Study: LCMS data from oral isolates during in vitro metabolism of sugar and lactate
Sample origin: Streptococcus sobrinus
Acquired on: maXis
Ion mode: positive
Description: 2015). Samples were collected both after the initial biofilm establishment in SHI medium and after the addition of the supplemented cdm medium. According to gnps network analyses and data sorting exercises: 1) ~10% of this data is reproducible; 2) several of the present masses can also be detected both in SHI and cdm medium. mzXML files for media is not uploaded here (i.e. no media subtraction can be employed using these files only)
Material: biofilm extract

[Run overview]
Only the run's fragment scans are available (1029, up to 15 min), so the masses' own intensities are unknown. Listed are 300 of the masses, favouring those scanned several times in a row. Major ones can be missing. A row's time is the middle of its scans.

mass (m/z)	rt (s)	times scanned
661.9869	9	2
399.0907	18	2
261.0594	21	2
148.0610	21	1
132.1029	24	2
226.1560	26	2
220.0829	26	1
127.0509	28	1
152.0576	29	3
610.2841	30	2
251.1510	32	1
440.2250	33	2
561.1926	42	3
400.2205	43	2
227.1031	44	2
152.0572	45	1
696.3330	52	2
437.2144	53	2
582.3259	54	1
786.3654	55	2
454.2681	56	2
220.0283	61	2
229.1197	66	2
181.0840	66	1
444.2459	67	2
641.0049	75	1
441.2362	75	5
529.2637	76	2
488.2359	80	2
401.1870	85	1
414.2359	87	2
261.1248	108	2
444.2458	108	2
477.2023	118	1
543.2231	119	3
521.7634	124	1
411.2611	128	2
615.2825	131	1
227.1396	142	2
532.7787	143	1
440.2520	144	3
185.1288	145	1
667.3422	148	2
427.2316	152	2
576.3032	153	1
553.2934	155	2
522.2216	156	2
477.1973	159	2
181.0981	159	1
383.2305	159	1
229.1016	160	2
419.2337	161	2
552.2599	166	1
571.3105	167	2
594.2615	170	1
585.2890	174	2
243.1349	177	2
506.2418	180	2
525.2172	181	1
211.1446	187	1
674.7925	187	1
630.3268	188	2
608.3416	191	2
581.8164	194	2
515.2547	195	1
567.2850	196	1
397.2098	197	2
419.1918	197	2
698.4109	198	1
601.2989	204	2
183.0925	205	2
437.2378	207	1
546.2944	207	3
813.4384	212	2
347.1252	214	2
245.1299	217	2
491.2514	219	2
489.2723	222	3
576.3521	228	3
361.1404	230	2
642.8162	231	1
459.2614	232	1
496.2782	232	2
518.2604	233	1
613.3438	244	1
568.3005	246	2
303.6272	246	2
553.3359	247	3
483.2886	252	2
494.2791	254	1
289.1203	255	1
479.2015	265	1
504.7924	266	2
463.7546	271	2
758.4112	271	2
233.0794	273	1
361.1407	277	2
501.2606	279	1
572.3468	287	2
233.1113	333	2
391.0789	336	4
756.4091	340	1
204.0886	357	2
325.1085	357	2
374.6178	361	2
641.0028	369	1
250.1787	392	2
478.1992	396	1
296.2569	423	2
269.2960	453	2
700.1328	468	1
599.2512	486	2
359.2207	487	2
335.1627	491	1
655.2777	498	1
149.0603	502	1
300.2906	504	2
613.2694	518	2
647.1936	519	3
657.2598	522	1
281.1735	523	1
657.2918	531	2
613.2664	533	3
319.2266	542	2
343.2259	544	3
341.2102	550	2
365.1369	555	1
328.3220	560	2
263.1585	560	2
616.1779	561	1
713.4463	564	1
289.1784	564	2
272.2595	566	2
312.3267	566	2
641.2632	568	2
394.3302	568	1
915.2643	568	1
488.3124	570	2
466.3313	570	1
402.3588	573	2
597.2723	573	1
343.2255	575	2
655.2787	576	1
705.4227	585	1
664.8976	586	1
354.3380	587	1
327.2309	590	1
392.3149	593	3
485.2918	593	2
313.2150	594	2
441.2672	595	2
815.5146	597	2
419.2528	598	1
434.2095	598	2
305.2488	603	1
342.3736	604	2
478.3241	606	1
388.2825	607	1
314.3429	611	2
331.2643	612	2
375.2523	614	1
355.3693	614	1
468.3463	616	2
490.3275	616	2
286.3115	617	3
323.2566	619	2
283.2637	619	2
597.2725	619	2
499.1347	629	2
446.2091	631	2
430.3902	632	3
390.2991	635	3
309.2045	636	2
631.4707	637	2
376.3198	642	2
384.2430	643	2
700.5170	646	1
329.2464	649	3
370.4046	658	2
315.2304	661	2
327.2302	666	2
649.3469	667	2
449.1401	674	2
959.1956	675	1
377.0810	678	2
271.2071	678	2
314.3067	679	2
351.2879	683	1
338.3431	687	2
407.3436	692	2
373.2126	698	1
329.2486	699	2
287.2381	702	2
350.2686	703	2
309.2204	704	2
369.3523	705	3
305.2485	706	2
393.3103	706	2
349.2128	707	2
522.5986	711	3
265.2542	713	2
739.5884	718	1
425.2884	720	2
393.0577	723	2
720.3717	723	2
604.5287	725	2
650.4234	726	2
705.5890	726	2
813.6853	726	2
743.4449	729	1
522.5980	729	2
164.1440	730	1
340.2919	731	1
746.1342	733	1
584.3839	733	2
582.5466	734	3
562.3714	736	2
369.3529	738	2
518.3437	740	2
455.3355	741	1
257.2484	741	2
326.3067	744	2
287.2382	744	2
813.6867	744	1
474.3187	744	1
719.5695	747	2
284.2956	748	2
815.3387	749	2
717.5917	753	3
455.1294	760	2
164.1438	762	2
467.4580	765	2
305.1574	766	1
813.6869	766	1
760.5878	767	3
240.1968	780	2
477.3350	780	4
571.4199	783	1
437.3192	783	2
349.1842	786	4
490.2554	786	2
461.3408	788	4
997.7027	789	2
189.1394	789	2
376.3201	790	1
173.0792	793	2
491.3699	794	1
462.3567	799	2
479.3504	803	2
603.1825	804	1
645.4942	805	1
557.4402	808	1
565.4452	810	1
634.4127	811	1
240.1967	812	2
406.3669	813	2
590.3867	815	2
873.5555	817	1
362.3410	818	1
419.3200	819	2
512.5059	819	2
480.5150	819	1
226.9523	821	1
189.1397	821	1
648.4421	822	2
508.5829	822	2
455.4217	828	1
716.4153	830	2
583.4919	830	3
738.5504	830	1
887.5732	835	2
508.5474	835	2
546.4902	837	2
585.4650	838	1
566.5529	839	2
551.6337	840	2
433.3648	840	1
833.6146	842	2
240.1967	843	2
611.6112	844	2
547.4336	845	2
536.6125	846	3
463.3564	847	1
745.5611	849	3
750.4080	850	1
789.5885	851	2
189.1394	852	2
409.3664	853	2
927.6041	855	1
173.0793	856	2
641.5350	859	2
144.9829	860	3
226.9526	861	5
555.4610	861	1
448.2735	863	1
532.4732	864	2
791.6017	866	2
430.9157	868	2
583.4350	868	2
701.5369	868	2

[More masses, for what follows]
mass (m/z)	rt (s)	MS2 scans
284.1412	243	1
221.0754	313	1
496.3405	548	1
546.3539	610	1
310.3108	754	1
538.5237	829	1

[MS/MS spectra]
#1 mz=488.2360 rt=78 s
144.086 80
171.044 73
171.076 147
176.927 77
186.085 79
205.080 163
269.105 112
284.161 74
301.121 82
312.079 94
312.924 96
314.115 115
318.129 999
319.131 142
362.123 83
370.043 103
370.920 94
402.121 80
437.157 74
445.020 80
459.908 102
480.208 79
[M+H]+ of C24H33N5O4S; probably Cc1ncsc1-c1ccc(CNC(=O)C2CC(O)CN2C(=O)C(NC(=O)CN)C(C)(C)C)cc1 or a near isomer. Confidence 0.71.
Annotated peaks: m/z 402.121 C18H20N5O4S+ (loss of C6H14) | m/z 362.123 C22H20NO2S+ | m/z 312.079 C16H14N3O2S+ | m/z 205.080 C11H13N2S+ | m/z 186.085 C7H12N3O3+ | m/z 171.076 C7H11N2O3+

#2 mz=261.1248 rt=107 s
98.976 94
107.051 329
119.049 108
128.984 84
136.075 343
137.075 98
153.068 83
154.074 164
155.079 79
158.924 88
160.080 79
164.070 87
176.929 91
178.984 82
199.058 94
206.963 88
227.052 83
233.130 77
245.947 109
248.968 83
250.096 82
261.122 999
[M+H]+ of C14H16N2O3; a weak lead is cyclo(tyrosyl-prolyl), O=C1NC(Cc2ccc(O)cc2)C(=O)N2CCCC12 or something close to it.

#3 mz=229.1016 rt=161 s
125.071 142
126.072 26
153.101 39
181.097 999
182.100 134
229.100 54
[M+H]+ of C10H16N2O2S; a weak lead is cyclo(methionylpropyl), CSCCC1NC(=O)C2CCCN2C1=O or something close to it. Confidence 0.60.
Annotated peaks: m/z 229.100 C10H17N2O2S+ precursor | m/z 181.097 C9H13N2O2+ (loss of CH4S) | m/z 125.071 C6H9N2O+

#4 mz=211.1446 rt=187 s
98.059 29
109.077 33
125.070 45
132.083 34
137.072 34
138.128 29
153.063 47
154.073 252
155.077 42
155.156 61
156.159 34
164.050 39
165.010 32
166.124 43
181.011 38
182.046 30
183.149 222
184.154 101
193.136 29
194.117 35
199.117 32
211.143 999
[M+H]+ of C11H18N2O2; a weak lead is Cyclo(proline-leucine), CC(C)CC1NC(=O)C2CCCN2C1=O or something close to it. Confidence 0.56. Likely class: Carboxylic acids and derivatives.
Annotated peaks: m/z 211.143 C11H19N2O2+ precursor | m/z 194.117 C11H16NO2+ (loss of NH3) | m/z 183.149 C10H19N2O+ (loss of CO) | m/z 166.124 C10H16NO+ (loss of CH3NO) | m/z 138.128 C9H16N+ (loss of C2H3NO2) | m/z 137.072 C7H9N2O+ (loss of C4H10O) | m/z 125.070 C6H9N2O+ (loss of C5H10O) | m/z 109.077 C6H9N2+ | m/z 98.059 C5H8NO+

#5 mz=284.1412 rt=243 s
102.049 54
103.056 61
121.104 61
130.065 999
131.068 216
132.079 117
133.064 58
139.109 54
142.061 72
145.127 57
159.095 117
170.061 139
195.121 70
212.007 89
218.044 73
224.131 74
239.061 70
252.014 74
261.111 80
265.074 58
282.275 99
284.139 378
[M+H]+ of C16H17N3O2; a weak lead is cyclo(L-Trp-L-Pro), O=C1NC(Cc2c[nH]c3ccccc23)C(=O)N2CCCC12 or something close to it. Confidence 0.56.
Annotated peaks: m/z 284.139 C16H18N3O2+ precursor | m/z 170.061 C11H8NO+ | m/z 142.061 C5H8N3O2+ | m/z 133.064 C9H9O+ | m/z 132.079 C9H10N+ | m/z 130.065 C9H8N+

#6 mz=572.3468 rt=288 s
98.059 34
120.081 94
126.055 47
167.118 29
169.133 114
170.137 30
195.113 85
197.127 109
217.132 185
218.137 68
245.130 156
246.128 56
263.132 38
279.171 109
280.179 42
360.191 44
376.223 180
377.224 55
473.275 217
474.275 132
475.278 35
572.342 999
[M+H]+ of C30H45N5O6; a weak lead is CC(C)CC(NC(=O)C(Cc1ccccc1)NC(=O)C1CCCN1C(=O)C1CCCN1C(=O)C(N)C(C)C)C(=O)O or something close to it. Confidence 0.52. Likely class: Polypeptides.
Annotated peaks: m/z 572.342 C30H46N5O6+ precursor | m/z 473.275 C25H37N4O5+ (loss of C5H9NO) | m/z 246.128 C18H16N+ | m/z 217.132 C13H17N2O+ | m/z 195.113 C10H15N2O2+ | m/z 169.133 C9H17N2O+ | m/z 167.118 C9H15N2O+ | m/z 126.055 C6H8NO2+ | m/z 120.081 C8H10N+ | m/z 98.059 C5H8NO+

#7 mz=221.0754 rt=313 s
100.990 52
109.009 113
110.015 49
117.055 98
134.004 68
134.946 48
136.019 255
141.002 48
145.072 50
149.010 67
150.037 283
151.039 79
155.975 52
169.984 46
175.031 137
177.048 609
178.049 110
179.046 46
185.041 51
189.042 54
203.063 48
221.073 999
Likely 2-(4-Morpholinyl)benzothiazole, c1ccc2sc(N3CCOCC3)nc2c1 (C11H12N2OS, [M+H]+). This scan alone may not settle the call. Confidence 0.74.
Annotated peaks: m/z 221.073 C11H13N2OS+ precursor | m/z 203.063 C11H11N2S+ (loss of H2O) | m/z 177.048 C9H9N2S+ (loss of C2H4O) | m/z 175.031 C9H7N2S+ (loss of C2H6O) | m/z 150.037 C8H8NS+ (loss of C3H5NO) | m/z 134.004 C7H4NS+ from *c1nc2ccccc2s1 | m/z 109.009 C6H5S+
Structure candidates for C11H12N2OS [M+H]+, most likely first: 2-(4-Morpholinyl)benzothiazole, c1ccc2sc(N3CCOCC3)nc2c1 (74%) | something else (26%)

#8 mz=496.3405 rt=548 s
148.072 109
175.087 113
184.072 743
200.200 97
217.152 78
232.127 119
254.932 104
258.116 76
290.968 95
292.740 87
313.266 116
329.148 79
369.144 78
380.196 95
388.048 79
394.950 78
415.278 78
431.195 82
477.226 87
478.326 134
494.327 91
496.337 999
Lipid: LPC 16:0 (C24H50NO7P, [M+H]+).
Annotated peaks: m/z 496.337 C24H51NO7P+ precursor | m/z 478.326 C24H49NO6P+ (loss of H2O) | m/z 415.278 C19H44O7P+ (loss of C5H7N) | m/z 200.200 C12H26NO+ | m/z 184.072 C5H15NO4P+

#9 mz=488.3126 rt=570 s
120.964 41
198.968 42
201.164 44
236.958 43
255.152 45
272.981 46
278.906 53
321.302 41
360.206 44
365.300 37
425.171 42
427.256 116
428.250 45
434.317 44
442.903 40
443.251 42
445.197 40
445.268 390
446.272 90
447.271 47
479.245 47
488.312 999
Tentatively the lipid LPE O-18:1 (C23H48NO6P, [M+Na]+). Confidence 0.61.
Annotated peaks: m/z 488.312 C23H48NNaO6P+ precursor | m/z 445.268 C21H43NaO6P+ (loss of C2H5N) | m/z 443.251 C21H41NaO6P+ (loss of C2H7N) | m/z 428.250 C20H40NNaO5P+ (loss of C3H8O) | m/z 427.256 C21H41NaO5P+ (loss of C2H7NO) | m/z 365.300 C21H42NaO3+ | m/z 201.164 C15H21+

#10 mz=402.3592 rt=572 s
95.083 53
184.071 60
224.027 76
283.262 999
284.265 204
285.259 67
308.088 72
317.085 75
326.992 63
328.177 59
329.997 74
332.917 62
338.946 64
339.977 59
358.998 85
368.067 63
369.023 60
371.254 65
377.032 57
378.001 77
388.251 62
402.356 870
[M]+ of C23H48NO4; a weak lead is 2-hexadecanoyloxyethyl-bis(2-hydroxyethyl)-methylazanium, CCCCCCCCCCCCCCCC(=O)OCC[N+](C)(CCO)CCO or something close to it. This scan alone may not settle the call. Confidence 0.64.
Annotated peaks: m/z 402.356 C23H48NO4+ precursor | m/z 285.259 C21H33+ | m/z 283.262 C18H35O2+

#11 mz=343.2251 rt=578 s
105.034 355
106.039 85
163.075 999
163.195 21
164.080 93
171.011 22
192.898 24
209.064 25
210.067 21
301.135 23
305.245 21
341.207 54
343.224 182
[M+Na]+ of C20H32O3; best candidate, uncertain: Grindelic acid, CC1=CCC2C(C)(C)CCCC2(C)C12CCC(C)(CC(=O)O)O2. This scan alone may not settle the call. Confidence 0.56.
Annotated peaks: m/z 343.224 C20H32NaO3+ precursor | m/z 163.075 C10H11O2+ | m/z 105.034 C7H5O+
Structure candidates for C20H32O3 [M+Na]+, most likely first: Grindelic acid, CC1=CCC2C(C)(C)CCCC2(C)C12CCC(C)(CC(=O)O)O2 (56%) | something else (44%)

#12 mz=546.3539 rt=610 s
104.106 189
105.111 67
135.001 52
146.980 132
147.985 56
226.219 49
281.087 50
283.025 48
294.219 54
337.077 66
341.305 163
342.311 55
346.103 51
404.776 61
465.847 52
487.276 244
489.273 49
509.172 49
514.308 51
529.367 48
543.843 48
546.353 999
Tentatively the lipid LPC 18:0 (C26H54NO7P, [M+Na]+).

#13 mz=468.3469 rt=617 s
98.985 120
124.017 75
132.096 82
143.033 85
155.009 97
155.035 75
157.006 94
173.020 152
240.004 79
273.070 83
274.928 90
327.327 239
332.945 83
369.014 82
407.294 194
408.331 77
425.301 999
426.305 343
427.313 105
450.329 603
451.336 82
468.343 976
Likely the lipid LPE O-18:0 (C23H50NO6P, [M+H]+). This scan alone may not settle the call. Confidence 0.75.
Annotated peaks: m/z 468.343 C23H51NO6P+ precursor | m/z 450.329 C23H49NO5P+ (loss of H2O) | m/z 427.313 C21H48O6P+ (loss of C2H3N) | m/z 425.301 C21H46O6P+ (loss of C2H5N) | m/z 407.294 C21H44O5P+ (loss of C2H7NO) | m/z 327.327 C21H43O2+ | m/z 173.020 C3H10O6P+ | m/z 157.006 C6H6O3P+ | m/z 155.009 C3H8O5P+ | m/z 98.985 H4O4P+

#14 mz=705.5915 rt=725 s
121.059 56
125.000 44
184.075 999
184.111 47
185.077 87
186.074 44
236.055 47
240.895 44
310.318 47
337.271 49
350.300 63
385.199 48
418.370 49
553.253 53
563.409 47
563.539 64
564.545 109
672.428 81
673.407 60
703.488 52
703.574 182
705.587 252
Fragments are those of a sphingomyelin. Mass fits SM 34:0;O2, C39H81N2O6P, as [M+H]+.

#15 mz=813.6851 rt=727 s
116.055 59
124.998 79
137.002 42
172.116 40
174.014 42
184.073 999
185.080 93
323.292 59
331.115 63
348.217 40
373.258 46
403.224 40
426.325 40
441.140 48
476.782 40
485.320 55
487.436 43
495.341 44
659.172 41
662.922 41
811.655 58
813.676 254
sphingomyelin; SM 42:2;O2; C47H93N2O6P; [M+H]+. Sum composition; the individual chains are not resolved.
Annotated peaks: m/z 813.676 C47H94N2O6P+ precursor | m/z 323.292 C21H39O2+ | m/z 184.073 C5H15NO4P+ | m/z 174.014 C2H9NO6P+ | m/z 124.998 C4HN2O3+

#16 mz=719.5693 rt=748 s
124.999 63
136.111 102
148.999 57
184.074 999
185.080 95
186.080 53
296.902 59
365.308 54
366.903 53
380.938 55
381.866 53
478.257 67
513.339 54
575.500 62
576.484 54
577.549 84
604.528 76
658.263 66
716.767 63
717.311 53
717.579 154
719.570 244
Tentatively the lipid SM 34:1;O3 (C39H79N2O7P, [M+H]+). Confidence 0.57.
Annotated peaks: m/z 719.570 C39H80N2O7P+ precursor | m/z 604.528 C38H70NO4+ | m/z 136.111 C9H14N+

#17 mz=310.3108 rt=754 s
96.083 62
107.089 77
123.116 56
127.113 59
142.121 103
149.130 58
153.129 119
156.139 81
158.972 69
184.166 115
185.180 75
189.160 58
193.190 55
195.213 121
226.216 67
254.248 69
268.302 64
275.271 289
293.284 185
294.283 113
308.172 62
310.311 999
Tentatively the lipid FA 20:1 amide (C20H39NO, [M+H]+).

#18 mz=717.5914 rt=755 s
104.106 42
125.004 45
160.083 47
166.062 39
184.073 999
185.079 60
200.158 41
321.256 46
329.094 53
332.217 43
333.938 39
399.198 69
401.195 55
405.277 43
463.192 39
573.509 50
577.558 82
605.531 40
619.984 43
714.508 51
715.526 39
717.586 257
Fragments are those of a sphingomyelin. Mass fits SM 35:1;O2, C40H81N2O6P, as [M+H]+.
Annotated peaks: m/z 717.586 C40H82N2O6P+ precursor | m/z 405.277 C21H42O5P+ | m/z 184.073 C5H15NO4P+ | m/z 104.106 C5H14NO+

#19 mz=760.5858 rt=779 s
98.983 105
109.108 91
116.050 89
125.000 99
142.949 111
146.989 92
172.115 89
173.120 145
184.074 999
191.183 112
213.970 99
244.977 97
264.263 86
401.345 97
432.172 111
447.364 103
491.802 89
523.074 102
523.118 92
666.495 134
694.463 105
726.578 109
[M+H]+ of PC 34:1, C42H82NO8P (rule-based lipid annotation).
Annotated peaks: m/z 401.345 C27H45O2+ | m/z 125.000 C2H6O4P+ | m/z 116.050 C8H6N+ | m/z 98.983 H4O4P+

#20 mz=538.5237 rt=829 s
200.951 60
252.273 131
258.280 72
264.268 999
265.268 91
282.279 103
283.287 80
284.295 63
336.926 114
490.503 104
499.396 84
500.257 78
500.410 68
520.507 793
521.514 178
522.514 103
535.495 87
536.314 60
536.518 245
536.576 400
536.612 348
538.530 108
Fragments are those of a ceramide. Mass fits Cer 18:1;O2/16:0, C34H67NO3, as [M+H]+.
Annotated peaks: m/z 520.507 C34H66NO2+ (loss of H2O) | m/z 284.295 C18H38NO+ | m/z 282.279 C18H36NO+ | m/z 264.268 C18H34N+ | m/z 258.280 C16H36NO+

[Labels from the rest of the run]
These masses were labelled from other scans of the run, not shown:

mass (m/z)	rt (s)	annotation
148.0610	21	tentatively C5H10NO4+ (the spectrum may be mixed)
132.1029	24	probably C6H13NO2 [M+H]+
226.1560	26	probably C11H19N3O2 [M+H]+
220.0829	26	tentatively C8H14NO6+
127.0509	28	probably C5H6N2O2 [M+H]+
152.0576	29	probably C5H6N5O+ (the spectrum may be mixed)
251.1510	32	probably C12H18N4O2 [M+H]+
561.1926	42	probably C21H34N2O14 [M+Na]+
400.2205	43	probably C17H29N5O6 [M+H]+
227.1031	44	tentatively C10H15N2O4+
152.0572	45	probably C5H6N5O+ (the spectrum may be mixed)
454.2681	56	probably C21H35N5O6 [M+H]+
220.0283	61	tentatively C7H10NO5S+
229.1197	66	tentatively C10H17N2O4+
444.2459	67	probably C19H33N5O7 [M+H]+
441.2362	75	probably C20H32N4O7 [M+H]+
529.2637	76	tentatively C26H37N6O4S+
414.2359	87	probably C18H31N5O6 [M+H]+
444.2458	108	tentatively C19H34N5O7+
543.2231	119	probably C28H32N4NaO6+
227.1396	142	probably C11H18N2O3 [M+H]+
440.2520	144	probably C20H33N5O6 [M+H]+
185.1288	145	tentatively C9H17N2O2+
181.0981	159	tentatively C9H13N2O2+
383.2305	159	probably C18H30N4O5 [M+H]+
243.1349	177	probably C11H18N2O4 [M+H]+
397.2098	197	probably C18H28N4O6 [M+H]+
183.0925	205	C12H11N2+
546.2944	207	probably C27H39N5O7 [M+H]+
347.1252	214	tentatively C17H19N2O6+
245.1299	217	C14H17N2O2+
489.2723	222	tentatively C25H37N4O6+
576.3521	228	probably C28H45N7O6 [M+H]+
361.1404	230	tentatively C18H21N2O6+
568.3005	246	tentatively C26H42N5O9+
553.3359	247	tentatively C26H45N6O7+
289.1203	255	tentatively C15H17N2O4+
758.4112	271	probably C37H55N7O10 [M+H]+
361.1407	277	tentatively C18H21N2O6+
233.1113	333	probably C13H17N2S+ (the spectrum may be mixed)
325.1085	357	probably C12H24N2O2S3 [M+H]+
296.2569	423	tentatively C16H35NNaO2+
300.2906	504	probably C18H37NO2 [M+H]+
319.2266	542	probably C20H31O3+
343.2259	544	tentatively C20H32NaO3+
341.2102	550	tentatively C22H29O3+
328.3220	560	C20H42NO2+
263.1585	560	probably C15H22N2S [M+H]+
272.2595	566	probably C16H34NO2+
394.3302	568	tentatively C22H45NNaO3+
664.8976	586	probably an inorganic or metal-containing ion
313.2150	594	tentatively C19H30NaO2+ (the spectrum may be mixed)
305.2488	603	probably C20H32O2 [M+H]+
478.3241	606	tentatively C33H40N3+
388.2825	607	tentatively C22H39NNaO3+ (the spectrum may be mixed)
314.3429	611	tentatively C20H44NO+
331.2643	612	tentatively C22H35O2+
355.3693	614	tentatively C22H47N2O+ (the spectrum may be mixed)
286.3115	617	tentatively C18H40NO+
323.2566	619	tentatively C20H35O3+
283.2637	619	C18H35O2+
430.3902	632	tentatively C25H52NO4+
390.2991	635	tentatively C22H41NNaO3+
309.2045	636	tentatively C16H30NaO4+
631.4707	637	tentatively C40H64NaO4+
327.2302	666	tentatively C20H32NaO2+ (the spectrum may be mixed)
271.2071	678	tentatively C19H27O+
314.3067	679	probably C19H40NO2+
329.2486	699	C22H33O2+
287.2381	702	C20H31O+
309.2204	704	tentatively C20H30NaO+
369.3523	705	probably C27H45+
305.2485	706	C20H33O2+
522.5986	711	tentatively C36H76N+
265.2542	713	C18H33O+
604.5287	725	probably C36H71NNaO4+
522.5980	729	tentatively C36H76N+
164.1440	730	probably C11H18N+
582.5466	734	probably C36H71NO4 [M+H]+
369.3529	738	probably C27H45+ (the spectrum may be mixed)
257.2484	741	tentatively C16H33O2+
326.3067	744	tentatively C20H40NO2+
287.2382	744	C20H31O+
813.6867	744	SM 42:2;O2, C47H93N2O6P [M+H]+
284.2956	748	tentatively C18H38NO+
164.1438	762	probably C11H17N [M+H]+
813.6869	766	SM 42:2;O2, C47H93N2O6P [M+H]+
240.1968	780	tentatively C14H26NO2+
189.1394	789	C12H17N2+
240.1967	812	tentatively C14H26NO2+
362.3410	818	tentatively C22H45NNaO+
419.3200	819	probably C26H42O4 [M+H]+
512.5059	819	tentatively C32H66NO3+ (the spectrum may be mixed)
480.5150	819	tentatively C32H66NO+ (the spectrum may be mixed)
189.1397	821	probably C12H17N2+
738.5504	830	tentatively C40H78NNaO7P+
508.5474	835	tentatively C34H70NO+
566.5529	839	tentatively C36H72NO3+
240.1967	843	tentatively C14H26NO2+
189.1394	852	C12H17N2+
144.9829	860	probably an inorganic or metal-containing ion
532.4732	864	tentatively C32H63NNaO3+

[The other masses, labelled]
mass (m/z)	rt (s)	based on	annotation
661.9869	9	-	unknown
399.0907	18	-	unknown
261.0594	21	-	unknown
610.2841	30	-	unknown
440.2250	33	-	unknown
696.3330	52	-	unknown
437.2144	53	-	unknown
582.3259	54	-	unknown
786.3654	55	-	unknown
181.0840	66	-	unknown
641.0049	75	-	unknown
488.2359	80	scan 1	likely Cc1ncsc1-c1ccc(CNC(=O)C2CC(O)CN2C(=O)C(NC(=O)CN)C(C)(C)C)cc1 or an isomer, C24H33N5O4S [M+H]+
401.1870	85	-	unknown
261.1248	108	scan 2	tentatively cyclo(tyrosyl-prolyl) or an isomer, C14H16N2O3 [M+H]+
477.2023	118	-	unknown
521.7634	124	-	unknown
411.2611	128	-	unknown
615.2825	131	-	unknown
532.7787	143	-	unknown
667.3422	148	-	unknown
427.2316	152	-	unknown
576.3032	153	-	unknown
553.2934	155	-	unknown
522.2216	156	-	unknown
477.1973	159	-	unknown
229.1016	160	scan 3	tentatively cyclo(methionylpropyl) or an isomer, C10H16N2O2S [M+H]+
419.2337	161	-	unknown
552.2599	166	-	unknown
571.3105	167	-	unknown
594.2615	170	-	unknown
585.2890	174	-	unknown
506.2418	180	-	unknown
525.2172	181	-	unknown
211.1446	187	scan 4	tentatively Cyclo(proline-leucine) or an isomer, C11H18N2O2 [M+H]+
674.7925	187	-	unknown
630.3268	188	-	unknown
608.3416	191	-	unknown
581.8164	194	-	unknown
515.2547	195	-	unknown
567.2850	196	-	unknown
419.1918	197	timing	probably [M+Na]+ of the molecule that gives 397.2098 (C18H28N4O6)
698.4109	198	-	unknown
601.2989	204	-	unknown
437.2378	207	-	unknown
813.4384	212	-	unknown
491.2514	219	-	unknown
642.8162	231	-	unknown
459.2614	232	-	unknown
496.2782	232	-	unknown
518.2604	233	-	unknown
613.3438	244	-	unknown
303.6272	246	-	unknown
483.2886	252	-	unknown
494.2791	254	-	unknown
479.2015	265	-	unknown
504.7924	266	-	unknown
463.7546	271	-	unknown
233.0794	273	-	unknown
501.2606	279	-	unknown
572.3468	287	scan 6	tentatively CC(C)CC(NC(=O)C(Cc1ccccc1)NC(=O)C1CCCN1C(=O)C1CCCN1C(=O)C(N)C(C)C)C(=O)O or an isomer, C30H45N5O6 [M+H]+
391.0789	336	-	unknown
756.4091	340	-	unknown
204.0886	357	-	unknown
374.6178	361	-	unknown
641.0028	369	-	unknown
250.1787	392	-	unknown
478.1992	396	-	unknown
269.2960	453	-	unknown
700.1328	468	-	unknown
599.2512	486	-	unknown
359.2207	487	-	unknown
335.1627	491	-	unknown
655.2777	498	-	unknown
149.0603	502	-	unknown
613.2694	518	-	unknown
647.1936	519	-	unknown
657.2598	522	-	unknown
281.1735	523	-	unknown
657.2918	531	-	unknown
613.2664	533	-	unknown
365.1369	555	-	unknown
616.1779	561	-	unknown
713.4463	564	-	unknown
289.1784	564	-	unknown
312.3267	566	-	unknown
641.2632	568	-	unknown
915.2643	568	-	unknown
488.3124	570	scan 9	tentatively LPE O-18:1, C23H48NO6P [M+Na]+
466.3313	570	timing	probably [M+H]+ of the molecule that gives 488.3124 (tentatively LPE O-18:1)
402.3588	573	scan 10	tentatively 2-hexadecanoyloxyethyl-bis(2-hydroxyethyl)-methylazanium or an isomer, C23H48NO4 [M]+, usually a lab contaminant
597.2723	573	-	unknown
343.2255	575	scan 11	tentatively Grindelic acid, C20H32O3 [M+Na]+
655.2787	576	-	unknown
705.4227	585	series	likely a PEG-type polymer or detergent, in a series 44.026 Da apart in neutral mass
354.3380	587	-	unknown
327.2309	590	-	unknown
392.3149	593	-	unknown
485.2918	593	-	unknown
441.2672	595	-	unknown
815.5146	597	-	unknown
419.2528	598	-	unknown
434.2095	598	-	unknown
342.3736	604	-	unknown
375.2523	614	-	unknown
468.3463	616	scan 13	likely LPE O-18:0, C23H50NO6P [M+H]+
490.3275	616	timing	probably [M+Na]+ of the molecule that gives 468.3463 (likely LPE O-18:0)
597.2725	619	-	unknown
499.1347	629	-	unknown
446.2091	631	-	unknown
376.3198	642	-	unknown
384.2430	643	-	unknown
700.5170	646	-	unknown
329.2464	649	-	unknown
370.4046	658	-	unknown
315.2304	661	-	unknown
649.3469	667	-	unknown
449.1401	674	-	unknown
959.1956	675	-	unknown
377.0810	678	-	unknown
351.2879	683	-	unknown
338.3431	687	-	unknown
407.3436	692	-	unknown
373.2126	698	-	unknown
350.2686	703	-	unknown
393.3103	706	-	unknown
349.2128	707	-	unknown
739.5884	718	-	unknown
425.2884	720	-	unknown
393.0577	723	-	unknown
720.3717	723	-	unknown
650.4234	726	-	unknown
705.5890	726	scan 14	SM 34:0;O2, C39H81N2O6P [M+H]+
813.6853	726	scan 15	SM 42:2;O2, C47H93N2O6P [M+H]+
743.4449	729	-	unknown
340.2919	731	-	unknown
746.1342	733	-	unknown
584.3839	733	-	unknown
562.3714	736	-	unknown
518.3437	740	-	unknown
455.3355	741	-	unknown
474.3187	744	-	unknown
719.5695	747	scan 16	tentatively SM 34:1;O3, C39H79N2O7P [M+H]+
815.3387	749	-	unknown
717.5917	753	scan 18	SM 35:1;O2, C40H81N2O6P [M+H]+
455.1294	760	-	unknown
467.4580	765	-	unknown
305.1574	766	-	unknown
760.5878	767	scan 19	PC 34:1, C42H82NO8P [M+H]+
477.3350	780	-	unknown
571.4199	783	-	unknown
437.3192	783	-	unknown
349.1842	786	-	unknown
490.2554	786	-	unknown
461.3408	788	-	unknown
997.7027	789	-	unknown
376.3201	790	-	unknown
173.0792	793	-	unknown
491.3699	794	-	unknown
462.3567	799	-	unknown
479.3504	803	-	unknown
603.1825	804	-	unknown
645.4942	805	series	likely a PEG-type polymer or detergent, in a series 44.026 Da apart in neutral mass
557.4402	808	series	likely a PEG-type polymer or detergent, in a series 44.026 Da apart in neutral mass
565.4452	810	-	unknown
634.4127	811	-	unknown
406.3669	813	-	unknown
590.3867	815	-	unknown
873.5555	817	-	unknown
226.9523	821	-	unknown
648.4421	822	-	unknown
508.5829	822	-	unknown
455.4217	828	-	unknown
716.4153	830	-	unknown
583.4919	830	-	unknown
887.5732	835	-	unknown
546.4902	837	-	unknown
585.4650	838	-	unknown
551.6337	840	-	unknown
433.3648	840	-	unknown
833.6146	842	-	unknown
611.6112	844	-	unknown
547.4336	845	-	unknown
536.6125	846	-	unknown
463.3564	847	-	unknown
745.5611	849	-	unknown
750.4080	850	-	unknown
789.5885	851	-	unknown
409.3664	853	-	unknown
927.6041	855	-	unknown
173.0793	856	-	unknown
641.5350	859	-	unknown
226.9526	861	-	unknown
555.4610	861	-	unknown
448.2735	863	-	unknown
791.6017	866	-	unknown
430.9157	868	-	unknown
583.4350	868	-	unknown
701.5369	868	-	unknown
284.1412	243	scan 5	tentatively cyclo(L-Trp-L-Pro) or an isomer, C16H17N3O2 [M+H]+
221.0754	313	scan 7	likely 2-(4-Morpholinyl)benzothiazole, C11H12N2OS [M+H]+, usually a lab contaminant
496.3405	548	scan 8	LPC 16:0, C24H50NO7P [M+H]+
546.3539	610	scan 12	tentatively LPC 18:0, C26H54NO7P [M+Na]+
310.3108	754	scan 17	tentatively FA 20:1 amide, C20H39NO [M+H]+
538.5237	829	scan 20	Cer 18:1;O2/16:0, C34H67NO3 [M+H]+

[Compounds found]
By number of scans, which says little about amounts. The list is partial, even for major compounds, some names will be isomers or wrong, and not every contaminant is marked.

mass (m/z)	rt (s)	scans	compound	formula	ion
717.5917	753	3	SM 35:1;O2	C40H81N2O6P	[M+H]+
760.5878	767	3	PC 34:1	C42H82NO8P	[M+H]+
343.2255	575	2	tentatively Grindelic acid	C20H32O3	[M+Na]+
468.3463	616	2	likely LPE O-18:0	C23H50NO6P	[M+H]+
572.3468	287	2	tentatively CC(C)CC(NC(=O)C(Cc1ccccc1)NC(=O)C1CCCN1C(=O)C1CCCN1C(=O)C(N)C(C)C)C(=O)O or an isomer	C30H45N5O6	[M+H]+
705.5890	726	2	SM 34:0;O2	C39H81N2O6P	[M+H]+
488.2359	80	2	likely Cc1ncsc1-c1ccc(CNC(=O)C2CC(O)CN2C(=O)C(NC(=O)CN)C(C)(C)C)cc1 or an isomer	C24H33N5O4S	[M+H]+
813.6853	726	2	SM 42:2;O2	C47H93N2O6P	[M+H]+
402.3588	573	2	tentatively 2-hexadecanoyloxyethyl-bis(2-hydroxyethyl)-methylazanium or an isomer, usually a lab contaminant	C23H48NO4	[M]+
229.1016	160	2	tentatively cyclo(methionylpropyl) or an isomer	C10H16N2O2S	[M+H]+
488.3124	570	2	tentatively LPE O-18:1	C23H48NO6P	[M+Na]+
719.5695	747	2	tentatively SM 34:1;O3	C39H79N2O7P	[M+H]+
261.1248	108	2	tentatively cyclo(tyrosyl-prolyl) or an isomer	C14H16N2O3	[M+H]+
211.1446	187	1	tentatively Cyclo(proline-leucine) or an isomer	C11H18N2O2	[M+H]+
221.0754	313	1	likely 2-(4-Morpholinyl)benzothiazole, usually a lab contaminant	C11H12N2OS	[M+H]+
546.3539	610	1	tentatively LPC 18:0	C26H54NO7P	[M+Na]+
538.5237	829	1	Cer 18:1;O2/16:0	C34H67NO3	[M+H]+
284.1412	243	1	tentatively cyclo(L-Trp-L-Pro) or an isomer	C16H17N3O2	[M+H]+
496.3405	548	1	LPC 16:0	C24H50NO7P	[M+H]+
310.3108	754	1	tentatively FA 20:1 amide	C20H39NO	[M+H]+